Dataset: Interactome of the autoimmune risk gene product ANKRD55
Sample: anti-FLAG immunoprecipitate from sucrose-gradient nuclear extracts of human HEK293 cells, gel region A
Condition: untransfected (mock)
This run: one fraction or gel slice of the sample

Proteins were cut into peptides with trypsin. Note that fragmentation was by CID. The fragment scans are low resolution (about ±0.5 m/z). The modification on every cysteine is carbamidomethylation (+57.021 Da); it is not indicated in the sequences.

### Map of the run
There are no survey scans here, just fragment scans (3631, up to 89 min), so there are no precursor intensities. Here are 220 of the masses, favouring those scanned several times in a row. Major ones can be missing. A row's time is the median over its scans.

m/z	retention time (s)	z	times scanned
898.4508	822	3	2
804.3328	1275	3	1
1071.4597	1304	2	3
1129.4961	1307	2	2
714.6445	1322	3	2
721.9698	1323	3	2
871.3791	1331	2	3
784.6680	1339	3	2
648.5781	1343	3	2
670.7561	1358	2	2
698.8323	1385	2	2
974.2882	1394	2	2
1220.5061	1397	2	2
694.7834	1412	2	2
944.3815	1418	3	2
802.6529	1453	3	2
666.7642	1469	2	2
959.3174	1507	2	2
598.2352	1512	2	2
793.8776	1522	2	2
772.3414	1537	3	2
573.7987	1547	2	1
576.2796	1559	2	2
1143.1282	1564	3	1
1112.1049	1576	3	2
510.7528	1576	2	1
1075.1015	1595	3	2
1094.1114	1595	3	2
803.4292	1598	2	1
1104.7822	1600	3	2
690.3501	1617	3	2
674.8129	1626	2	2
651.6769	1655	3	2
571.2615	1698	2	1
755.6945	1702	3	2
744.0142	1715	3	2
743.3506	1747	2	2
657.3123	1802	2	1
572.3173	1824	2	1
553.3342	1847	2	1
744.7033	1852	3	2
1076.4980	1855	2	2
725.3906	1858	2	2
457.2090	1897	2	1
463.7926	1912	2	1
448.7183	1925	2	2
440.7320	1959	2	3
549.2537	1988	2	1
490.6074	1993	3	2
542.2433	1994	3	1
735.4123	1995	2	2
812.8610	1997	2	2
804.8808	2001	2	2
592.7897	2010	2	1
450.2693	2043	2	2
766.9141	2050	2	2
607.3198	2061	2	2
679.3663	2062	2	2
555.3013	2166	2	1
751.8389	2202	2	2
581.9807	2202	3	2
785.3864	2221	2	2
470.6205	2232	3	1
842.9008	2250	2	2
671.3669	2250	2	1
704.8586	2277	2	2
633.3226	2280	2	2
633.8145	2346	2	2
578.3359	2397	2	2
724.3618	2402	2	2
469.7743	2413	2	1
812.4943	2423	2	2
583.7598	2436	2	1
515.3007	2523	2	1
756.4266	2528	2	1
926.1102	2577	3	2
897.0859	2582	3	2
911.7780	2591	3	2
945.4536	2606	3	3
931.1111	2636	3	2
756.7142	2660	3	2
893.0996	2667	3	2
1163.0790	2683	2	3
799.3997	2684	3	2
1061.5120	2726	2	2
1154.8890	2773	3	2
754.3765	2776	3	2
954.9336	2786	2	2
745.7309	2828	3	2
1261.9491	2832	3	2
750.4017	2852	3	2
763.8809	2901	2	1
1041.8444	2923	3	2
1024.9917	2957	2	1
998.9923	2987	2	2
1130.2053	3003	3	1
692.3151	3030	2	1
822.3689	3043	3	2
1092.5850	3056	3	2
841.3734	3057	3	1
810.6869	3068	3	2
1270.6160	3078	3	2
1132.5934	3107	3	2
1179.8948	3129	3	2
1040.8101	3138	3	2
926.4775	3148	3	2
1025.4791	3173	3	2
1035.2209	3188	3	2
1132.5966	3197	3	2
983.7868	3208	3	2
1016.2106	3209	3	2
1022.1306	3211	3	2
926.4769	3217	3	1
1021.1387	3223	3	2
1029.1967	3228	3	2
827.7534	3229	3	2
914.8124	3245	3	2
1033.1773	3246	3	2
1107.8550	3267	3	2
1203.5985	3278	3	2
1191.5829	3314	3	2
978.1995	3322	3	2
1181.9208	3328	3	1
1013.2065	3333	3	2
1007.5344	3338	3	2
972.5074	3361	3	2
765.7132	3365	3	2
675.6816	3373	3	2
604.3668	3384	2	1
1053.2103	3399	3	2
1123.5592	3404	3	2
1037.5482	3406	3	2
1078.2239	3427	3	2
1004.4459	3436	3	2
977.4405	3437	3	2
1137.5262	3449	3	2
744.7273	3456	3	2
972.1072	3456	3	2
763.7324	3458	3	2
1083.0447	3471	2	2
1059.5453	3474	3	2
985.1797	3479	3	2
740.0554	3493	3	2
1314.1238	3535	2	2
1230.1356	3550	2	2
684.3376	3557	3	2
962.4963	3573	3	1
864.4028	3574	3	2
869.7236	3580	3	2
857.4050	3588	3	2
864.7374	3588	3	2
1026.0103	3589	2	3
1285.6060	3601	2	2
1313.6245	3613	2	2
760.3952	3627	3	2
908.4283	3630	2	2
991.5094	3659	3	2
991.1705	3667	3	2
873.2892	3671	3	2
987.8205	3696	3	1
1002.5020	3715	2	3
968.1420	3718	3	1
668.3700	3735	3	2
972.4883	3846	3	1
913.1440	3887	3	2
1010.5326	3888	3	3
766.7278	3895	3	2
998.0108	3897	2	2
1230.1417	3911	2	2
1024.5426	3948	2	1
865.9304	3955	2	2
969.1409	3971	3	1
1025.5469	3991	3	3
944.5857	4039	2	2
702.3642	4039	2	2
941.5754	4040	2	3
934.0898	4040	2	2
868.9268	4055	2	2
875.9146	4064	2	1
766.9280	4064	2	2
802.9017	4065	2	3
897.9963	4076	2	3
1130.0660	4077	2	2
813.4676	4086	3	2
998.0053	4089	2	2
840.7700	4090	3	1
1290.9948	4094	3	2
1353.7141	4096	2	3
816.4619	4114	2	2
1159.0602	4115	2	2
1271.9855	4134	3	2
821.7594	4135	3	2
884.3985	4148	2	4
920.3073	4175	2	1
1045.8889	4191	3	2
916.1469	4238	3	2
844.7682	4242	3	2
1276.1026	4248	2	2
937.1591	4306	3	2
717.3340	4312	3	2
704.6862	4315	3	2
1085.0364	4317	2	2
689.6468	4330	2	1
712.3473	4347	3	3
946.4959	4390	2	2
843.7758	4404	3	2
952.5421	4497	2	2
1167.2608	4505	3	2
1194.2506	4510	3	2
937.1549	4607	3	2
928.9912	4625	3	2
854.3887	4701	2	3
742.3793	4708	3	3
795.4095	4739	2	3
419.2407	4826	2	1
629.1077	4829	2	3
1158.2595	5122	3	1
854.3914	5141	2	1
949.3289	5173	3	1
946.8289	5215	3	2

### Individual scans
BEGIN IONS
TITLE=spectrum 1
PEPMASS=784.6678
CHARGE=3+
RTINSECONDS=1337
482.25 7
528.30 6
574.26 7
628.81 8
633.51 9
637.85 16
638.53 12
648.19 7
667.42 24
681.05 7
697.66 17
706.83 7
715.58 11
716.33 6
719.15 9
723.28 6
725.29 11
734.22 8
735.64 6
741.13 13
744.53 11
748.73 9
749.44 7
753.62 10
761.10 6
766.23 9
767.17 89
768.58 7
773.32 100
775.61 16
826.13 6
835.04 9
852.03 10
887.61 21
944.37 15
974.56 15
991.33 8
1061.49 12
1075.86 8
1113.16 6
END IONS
Annotated peaks: {"y4": 482.25, "y6": 667.42, "y8": 887.61, "y9": 974.56, "y10": 1061.49, "y19 2+": 944.37, "b14-H2O 2+": 681.05}
Sequence: QSSYGQHGSGSSQSSGYGQYGSR
Assignment confidence: 90%
Protein: Filaggrin-2 (FLG2, Q5D862), a common contaminant

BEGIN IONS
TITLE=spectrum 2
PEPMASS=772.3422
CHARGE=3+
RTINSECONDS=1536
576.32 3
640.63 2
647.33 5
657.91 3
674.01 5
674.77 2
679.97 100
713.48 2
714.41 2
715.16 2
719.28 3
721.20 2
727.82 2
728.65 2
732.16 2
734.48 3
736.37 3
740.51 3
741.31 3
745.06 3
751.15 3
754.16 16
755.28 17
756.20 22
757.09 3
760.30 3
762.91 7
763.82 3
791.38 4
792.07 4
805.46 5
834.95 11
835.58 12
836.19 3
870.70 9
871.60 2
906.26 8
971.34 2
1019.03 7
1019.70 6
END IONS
Annotated peaks: {"y15 2+": 756.20, "y17 2+": 834.95, "y18 2+": 870.70, "y21 2+": 1019.03, "y21 3+": 679.97, "b5": 576.32, "b6": 647.33, "b7": 734.48, "b8": 805.46}
Sequence: YDPEAASAPGSGNPCHEASAAQK
Assignment confidence: 90%
Protein: Dermcidin (DCD, P81605), a common contaminant

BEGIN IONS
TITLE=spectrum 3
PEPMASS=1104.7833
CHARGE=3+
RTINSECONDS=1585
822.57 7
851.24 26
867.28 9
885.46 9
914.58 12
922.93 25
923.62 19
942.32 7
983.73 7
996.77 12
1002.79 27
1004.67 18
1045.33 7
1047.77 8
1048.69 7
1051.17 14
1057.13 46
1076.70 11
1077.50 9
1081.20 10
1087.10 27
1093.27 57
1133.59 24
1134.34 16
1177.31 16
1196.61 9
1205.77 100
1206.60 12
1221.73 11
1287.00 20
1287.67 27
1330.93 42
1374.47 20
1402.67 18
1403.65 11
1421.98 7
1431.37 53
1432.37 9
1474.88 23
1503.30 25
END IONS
Annotated peaks: {"y13": 1221.73, "y19 2+": 822.57, "y20 2+": 851.24, "y22 2+": 922.93, "y23 2+": 1004.67, "y25 2+": 1076.70, "y27 2+": 1133.59, "y28 2+": 1177.31, "y29 2+": 1205.77, "y30 2+": 1287.00, "y31 2+": 1330.93, "y32 2+": 1374.47, "y33 2+": 1402.67, "y35 2+": 1474.88, "y35 3+": 983.73, "y36 2+": 1503.30, "y36 3+": 1002.79, "y37 3+": 1057.13, "y29-H2O 2+": 1196.61, "b11-H2O": 942.32, "y21-H2O 2+ or b10-H2O": 885.46, "y10 or y22-NH3 2+": 914.58, "y34 2+ or b35 2+": 1431.37}
Sequence: GSYGSGGSSYGSGGGSYGSGGGGGGHGSYGSGSSSGGYR
Assignment confidence: 90%
Protein: Keratin, type II cytoskeletal 1 (KRT1, P04264) (or a close relative), a common contaminant

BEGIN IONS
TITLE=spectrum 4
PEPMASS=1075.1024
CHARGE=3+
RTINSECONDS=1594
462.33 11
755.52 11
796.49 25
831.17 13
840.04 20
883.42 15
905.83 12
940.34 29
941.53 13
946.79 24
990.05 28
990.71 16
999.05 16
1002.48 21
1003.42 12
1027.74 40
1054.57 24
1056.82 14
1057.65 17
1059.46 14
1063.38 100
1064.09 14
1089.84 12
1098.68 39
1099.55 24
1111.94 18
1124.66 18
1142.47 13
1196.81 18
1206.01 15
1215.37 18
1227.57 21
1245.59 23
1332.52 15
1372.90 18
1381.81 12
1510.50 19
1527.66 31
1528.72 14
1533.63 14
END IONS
Annotated peaks: {"y6": 462.33, "y10": 796.49, "y11": 883.42, "y12": 940.34, "y13": 1027.74, "y14": 1098.68, "y15": 1227.57, "y19": 1527.66, "y23 2+": 946.79, "y27 2+": 1111.94, "b13": 1002.48, "b14": 1059.46, "b16": 1245.59, "b17": 1332.52, "b20": 1533.63, "b23 2+": 905.83, "b25 2+": 999.05, "b26 2+": 1063.38, "b28 2+": 1142.47, "b34 2+": 1381.81, "b21-H2O 2+": 840.04, "y24 2+ or b25-H2O 2+": 990.05, "y25 2+ or b26-H2O 2+": 1054.57, "y12 13C": 941.53, "b13 13C": 1003.42, "y14 13C": 1099.55, "y19 13C": 1528.72}
Sequence: GGSGGSHGGGSGFGGESGGSYGGGEEASGSGGGYGGGSGK
Assignment confidence: 90%
Protein: Keratin, type I cytoskeletal 9 (KRT9, P35527) (or a close relative), a common contaminant

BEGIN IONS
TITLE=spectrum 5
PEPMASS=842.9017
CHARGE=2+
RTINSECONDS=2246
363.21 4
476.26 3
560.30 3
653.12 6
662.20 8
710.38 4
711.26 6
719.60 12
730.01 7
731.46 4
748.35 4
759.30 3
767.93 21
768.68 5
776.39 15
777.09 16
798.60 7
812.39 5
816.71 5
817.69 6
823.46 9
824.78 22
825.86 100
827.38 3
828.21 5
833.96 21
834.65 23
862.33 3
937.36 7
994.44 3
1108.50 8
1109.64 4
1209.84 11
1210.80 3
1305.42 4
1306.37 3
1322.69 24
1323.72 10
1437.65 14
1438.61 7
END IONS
Annotated peaks: {"y3": 363.21, "y4": 476.26, "y7": 748.35, "y8": 862.33, "y13 2+": 730.01, "b7": 823.46, "b8": 937.36, "b9": 994.44, "b10": 1108.50, "b12": 1322.69, "b13": 1437.65, "b13 2+": 719.60, "b14 2+": 776.39, "y5-NH3": 560.30, "precursor-H2O 2+": 833.96, "precursor-NH3 2+": 834.65, "b10 13C": 1109.64, "b12 13C": 1323.72, "b13 13C": 1438.61}
Sequence: IITHPNFNGNTLDND
Assignment confidence: 99%
Protein: Trypsin (P00761, Sus scrofa), a common contaminant

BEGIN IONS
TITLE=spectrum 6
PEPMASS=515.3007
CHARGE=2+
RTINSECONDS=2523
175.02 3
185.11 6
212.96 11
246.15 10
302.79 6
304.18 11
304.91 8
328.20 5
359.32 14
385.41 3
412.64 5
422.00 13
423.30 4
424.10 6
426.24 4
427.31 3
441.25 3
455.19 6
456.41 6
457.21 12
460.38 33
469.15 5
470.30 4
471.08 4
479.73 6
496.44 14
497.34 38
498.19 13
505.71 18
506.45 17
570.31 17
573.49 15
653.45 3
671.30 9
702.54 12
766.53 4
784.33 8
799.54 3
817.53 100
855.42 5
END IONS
Annotated peaks: {"y1": 175.02, "y2": 246.15, "y3": 359.32, "y4": 460.38, "y5": 573.49, "y6": 702.54, "y7": 817.53, "b2": 212.96, "b3": 328.20, "b4": 457.21, "b5": 570.31, "b6": 671.30, "b7": 784.33, "b8": 855.42, "y7-H2O": 799.54, "b6-H2O": 653.45, "b7-H2O": 766.53, "a2": 185.11, "precursor-H2O 2+": 506.45}
Sequence: VLDELTLAR
Assignment confidence: 99%
Protein: Keratin, type I cytoskeletal 17 (KRT17, Q04695) (or a close relative), a common contaminant

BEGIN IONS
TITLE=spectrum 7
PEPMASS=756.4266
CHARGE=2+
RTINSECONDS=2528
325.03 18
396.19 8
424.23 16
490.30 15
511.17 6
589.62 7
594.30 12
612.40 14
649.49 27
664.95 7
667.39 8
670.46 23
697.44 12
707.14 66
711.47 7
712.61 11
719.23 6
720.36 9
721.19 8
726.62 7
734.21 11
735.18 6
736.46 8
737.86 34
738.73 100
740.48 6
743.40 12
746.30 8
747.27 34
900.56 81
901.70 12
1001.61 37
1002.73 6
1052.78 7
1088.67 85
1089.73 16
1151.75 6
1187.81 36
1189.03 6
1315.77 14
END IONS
Annotated peaks: {"y4": 490.30, "y8": 900.56, "y9": 1001.61, "y10": 1088.67, "y11": 1187.81, "y12": 1315.77, "y13 2+": 707.14, "b4": 424.23, "b6": 612.40, "b11": 1151.75, "y12-H2O 2+": 649.49, "a4": 396.19, "b6-H2O or y11 2+": 594.30, "precursor-H2O 2+": 747.27, "y8 13C": 901.70, "y9 13C": 1002.73, "y10 13C": 1089.73}
Sequence: VPQVSTPTLVEVSR
Assignment confidence: 99%
Protein: Albumin (ALB, P02768)

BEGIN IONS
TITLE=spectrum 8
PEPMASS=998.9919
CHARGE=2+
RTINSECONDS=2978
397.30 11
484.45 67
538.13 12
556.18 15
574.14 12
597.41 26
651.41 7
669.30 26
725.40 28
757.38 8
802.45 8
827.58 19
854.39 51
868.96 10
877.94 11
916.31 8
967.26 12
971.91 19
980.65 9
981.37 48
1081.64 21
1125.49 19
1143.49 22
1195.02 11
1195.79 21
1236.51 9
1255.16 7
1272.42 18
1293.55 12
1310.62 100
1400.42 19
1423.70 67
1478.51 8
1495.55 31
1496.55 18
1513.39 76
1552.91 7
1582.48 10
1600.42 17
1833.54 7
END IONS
Annotated peaks: {"y3": 397.30, "y5": 597.41, "y6": 725.40, "y7": 854.39, "y8": 967.26, "y9": 1081.64, "y10": 1195.79, "y11": 1310.62, "y12": 1423.70, "y13": 1552.91, "y14 2+": 827.58, "y15 2+": 877.94, "b5": 574.14, "b7": 802.45, "b8": 916.31, "b10": 1143.49, "b11": 1272.42, "b12": 1400.42, "y11-NH3": 1293.55, "y15-H2O 2+": 868.96, "b5-H2O": 556.18, "b6-H2O": 669.30, "b10-H2O": 1125.49, "b13-H2O": 1495.55, "y8 2+ or y4": 484.45, "b13-H2O 13C": 1496.55}
Sequence: ELTTEIDNNIEQISSYK
Assignment confidence: 99%
Protein: Keratin, type I cytoskeletal 10 (KRT10, P13645) (or a close relative), a common contaminant

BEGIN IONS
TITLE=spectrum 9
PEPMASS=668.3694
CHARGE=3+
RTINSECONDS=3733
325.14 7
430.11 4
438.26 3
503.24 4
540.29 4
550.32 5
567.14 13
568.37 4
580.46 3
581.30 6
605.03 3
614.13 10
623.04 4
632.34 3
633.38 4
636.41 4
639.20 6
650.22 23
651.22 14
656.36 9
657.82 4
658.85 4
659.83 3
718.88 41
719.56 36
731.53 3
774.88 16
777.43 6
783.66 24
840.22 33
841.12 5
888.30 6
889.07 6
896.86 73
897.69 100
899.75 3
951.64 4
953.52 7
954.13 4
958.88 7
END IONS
Annotated peaks: {"y4": 503.24, "y6": 731.53, "y8": 951.64, "y9 2+": 540.29, "y10 2+": 614.13, "y12 2+": 718.88, "y13 2+": 783.66, "y14 2+": 840.22, "y15 2+": 896.86, "y16 2+": 953.52, "b3": 325.14, "b4": 438.26, "b5": 567.14, "b7": 777.43, "b5-NH3": 550.32, "y13-NH3 2+ or y13-H2O 2+": 774.88}
Sequence: PINLEPIFQGYIDSLKR
Assignment confidence: 99%
Protein: Keratin, type II cytoskeletal 2 epidermal (KRT2, P35908) (or a close relative), a common contaminant

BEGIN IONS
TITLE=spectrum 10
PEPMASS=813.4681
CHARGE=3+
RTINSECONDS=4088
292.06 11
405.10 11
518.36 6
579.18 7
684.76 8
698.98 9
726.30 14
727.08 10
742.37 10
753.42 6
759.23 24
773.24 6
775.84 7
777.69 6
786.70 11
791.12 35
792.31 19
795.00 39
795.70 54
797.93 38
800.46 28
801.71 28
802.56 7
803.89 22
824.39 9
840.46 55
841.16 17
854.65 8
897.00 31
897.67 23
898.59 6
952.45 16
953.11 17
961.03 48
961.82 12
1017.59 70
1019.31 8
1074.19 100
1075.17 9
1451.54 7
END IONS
Annotated peaks: {"y13": 1451.54, "y13 2+": 726.30, "y14 2+": 791.12, "y15 2+": 840.46, "y16 2+": 897.00, "y17 2+": 961.03, "y18 2+": 1017.59, "y19 2+": 1074.19, "b2": 292.06, "b3": 405.10, "b4": 518.36, "b6-NH3 or b13-H2O 2+": 742.37, "b6 or y20 3+": 759.23, "y17-NH3 2+ or y17-H2O 2+": 952.45}
Sequence: YQLLQLVEPFGVISNHLILNK
Assignment confidence: 90%
Protein: Matrin-3 (MATR3, P43243)

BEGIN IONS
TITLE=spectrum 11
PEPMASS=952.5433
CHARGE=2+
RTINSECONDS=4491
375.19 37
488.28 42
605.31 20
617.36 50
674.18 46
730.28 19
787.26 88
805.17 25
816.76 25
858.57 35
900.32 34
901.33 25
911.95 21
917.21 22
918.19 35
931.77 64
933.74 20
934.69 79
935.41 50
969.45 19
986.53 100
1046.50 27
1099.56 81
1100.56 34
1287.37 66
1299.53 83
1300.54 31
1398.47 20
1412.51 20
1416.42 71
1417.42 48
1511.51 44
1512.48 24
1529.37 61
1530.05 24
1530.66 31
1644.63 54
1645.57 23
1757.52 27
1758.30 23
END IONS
Annotated peaks: {"y3": 375.19, "y4": 488.28, "y5": 617.36, "y6": 730.28, "y7": 858.57, "y8": 986.53, "y9": 1099.56, "y11": 1299.53, "y12": 1412.51, "b6": 605.31, "b8": 805.17, "b9": 918.19, "b10": 1046.50, "b12": 1287.37, "b13": 1416.42, "b15": 1644.63, "y8-NH3": 969.45, "b7-H2O": 674.18, "b8-H2O": 787.26, "b9-H2O": 900.32, "b13-H2O": 1398.47, "b9-H2O 13C": 901.33, "y9 13C": 1100.56, "y11 13C": 1300.54, "b13 13C": 1417.42, "b15 13C": 1645.57}
Sequence: TATFAISILQQIELDLK
Assignment confidence: 99%
Protein: Eukaryotic initiation factor 4A-I (EIF4A1, P60842)

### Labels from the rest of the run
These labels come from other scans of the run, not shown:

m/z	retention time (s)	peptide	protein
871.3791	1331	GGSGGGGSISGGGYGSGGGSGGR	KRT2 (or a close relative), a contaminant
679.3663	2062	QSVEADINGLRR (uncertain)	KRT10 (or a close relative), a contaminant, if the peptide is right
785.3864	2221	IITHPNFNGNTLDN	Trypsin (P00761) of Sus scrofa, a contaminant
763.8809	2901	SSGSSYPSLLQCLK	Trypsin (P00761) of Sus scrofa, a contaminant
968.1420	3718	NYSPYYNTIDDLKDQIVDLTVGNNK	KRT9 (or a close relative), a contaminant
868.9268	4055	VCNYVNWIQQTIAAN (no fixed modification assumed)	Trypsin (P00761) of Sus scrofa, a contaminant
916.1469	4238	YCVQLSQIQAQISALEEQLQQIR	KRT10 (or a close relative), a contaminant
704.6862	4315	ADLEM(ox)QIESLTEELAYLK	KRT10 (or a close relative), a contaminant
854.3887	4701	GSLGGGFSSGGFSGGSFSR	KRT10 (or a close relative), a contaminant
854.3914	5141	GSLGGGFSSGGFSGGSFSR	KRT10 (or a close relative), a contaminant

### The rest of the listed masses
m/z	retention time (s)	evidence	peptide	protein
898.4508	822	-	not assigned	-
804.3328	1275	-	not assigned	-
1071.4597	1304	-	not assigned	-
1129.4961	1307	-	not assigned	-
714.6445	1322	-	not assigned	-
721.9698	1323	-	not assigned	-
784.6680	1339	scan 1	QSSYGQHGSGSSQSSGYGQYGSR	FLG2, a contaminant
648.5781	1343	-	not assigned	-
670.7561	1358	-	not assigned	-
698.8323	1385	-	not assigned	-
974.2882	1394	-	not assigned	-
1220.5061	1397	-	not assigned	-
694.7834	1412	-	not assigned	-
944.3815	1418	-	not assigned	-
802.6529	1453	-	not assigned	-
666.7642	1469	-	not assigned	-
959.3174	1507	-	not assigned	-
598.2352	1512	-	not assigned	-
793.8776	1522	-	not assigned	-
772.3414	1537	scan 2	YDPEAASAPGSGNPCHEASAAQK	DCD, a contaminant
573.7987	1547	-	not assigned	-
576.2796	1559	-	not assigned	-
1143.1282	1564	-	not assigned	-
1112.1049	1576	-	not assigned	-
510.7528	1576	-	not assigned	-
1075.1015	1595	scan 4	GGSGGSHGGGSGFGGESGGSYGGGEEASGSGGGYGGGSGK	KRT9 (or a close relative), a contaminant
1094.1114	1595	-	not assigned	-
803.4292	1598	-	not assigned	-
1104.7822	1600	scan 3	GSYGSGGSSYGSGGGSYGSGGGGGGHGSYGSGSSSGGYR	KRT1 (or a close relative), a contaminant
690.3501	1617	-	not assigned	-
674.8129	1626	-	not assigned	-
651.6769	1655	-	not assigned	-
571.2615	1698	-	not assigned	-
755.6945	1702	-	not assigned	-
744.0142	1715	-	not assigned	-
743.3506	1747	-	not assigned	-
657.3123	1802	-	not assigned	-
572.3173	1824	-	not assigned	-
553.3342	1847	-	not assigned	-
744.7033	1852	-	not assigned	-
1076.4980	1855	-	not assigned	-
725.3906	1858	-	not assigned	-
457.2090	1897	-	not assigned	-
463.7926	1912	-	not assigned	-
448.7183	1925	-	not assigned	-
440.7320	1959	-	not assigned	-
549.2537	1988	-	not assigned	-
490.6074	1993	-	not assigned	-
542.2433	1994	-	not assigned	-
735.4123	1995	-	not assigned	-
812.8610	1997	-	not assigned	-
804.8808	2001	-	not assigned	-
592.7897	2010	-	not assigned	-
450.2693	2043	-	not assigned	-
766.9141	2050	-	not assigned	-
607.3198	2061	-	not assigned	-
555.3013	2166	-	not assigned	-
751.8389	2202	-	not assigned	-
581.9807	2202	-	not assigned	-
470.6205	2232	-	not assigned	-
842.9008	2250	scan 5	IITHPNFNGNTLDND	Trypsin (P00761) of Sus scrofa, a contaminant
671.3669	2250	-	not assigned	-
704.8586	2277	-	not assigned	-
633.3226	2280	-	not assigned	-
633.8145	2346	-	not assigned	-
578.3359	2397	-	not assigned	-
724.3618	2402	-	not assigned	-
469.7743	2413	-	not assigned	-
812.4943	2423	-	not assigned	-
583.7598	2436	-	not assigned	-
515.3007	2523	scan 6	VLDELTLAR	KRT17 (or a close relative), a contaminant
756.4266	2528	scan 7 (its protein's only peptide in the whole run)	VPQVSTPTLVEVSR	ALB (rests on one peptide)
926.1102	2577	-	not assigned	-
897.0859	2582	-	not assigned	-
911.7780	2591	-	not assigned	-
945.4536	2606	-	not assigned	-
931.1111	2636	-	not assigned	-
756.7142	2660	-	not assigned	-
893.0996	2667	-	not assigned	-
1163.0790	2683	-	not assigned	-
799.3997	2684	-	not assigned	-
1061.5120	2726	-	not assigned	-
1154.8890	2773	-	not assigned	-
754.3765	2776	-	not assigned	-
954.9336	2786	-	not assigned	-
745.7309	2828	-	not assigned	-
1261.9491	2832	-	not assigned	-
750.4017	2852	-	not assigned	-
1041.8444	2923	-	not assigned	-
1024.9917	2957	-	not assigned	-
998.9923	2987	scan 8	ELTTEIDNNIEQISSYK	KRT10 (or a close relative), a contaminant
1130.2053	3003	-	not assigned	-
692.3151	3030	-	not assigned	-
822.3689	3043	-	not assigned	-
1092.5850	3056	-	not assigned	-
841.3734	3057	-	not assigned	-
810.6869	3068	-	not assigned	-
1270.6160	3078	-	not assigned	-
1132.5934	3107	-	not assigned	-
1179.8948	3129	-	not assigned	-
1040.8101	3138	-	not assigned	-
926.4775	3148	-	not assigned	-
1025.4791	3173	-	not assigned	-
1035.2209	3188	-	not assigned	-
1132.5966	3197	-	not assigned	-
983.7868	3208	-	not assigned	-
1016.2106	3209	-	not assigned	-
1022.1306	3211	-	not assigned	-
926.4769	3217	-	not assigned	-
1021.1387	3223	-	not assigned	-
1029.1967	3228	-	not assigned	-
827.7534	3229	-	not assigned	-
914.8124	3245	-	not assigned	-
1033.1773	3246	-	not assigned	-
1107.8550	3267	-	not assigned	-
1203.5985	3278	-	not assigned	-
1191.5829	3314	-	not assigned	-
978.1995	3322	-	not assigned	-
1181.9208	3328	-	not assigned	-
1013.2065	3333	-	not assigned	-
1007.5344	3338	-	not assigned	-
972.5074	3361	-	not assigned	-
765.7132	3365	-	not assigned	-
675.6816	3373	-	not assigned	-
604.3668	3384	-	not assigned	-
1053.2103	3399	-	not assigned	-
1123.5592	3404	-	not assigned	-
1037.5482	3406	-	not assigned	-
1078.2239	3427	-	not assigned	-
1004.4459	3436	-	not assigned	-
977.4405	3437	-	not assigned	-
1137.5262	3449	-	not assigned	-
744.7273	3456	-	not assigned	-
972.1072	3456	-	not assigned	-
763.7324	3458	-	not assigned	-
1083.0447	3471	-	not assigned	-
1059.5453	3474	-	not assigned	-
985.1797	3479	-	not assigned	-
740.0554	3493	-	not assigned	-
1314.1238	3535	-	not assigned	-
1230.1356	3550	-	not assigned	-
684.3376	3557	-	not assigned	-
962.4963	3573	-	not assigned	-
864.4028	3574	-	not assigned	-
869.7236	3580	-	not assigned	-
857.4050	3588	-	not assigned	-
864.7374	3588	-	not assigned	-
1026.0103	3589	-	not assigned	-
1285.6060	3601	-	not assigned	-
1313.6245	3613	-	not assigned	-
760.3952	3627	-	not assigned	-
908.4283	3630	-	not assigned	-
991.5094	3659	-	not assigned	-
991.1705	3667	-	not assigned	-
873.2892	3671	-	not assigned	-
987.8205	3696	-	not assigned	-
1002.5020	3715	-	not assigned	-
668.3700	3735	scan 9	PINLEPIFQGYIDSLKR	KRT2 (or a close relative), a contaminant
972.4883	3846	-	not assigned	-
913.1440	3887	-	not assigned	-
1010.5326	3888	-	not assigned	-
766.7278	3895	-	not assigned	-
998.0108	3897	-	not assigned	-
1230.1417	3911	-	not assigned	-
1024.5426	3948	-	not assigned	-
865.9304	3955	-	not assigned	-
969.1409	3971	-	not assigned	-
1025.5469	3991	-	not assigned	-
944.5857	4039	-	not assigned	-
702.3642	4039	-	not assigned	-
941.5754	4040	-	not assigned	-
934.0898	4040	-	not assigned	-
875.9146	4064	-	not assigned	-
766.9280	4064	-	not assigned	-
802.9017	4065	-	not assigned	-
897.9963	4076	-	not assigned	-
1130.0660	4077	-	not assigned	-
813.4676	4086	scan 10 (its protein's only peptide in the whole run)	YQLLQLVEPFGVISNHLILNK	MATR3 (rests on one peptide)
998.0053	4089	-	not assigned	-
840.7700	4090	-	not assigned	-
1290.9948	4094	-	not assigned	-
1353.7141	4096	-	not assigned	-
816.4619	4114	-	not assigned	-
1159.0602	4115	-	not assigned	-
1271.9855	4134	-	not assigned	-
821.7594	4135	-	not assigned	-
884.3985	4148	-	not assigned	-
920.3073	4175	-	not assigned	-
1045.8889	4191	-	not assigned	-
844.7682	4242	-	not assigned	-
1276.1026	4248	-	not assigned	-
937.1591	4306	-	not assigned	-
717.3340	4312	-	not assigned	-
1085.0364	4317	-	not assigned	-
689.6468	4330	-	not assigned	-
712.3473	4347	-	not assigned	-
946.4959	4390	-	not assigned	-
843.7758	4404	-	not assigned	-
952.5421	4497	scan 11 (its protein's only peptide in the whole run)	TATFAISILQQIELDLK	EIF4A1 (rests on one peptide)
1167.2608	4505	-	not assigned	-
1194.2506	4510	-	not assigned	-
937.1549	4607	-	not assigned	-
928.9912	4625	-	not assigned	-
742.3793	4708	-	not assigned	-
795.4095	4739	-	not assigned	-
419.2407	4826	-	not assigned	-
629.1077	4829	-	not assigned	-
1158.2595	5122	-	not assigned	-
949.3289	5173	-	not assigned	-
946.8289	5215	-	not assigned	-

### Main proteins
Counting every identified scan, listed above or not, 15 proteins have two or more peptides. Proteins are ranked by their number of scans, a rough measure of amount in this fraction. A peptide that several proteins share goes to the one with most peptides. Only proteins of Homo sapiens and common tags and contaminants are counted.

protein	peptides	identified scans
Trypsin (P00761, Sus scrofa), a common contaminant	14	35
Keratin, type I cytoskeletal 10 (KRT10, P13645), a common contaminant	21	32
Keratin, type II cytoskeletal 1 (KRT1, P04264), a common contaminant	17	21
Keratin, type I cytoskeletal 9 (KRT9, P35527), a common contaminant	16	20
Keratin, type II cytoskeletal 2 epidermal (KRT2, P35908), a common contaminant	15	18
Keratin, type II cytoskeletal 6A (KRT6A, P02538), a common contaminant	9	10
Keratin, type I cytoskeletal 14 (KRT14, P02533), a common contaminant	7	8
Keratin, type II cytoskeletal 5 (KRT5, P13647), a common contaminant	4	4
Filaggrin-2 (FLG2, Q5D862), a common contaminant	3	4
Lamin-B1 (LMNB1, P20700)	3	3
Poly [ADP-ribose] polymerase 1 (PARP1, P09874)	3	3
Keratin, type I cytoskeletal 16 (KRT16, P08779), a common contaminant	3	3
Dermcidin (DCD, P81605), a common contaminant	3	3
Heterogeneous nuclear ribonucleoprotein U (HNRNPU, Q00839)	2	2
Keratin, type I cytoskeletal 17 (KRT17, Q04695) (or a close relative), a common contaminant	2	2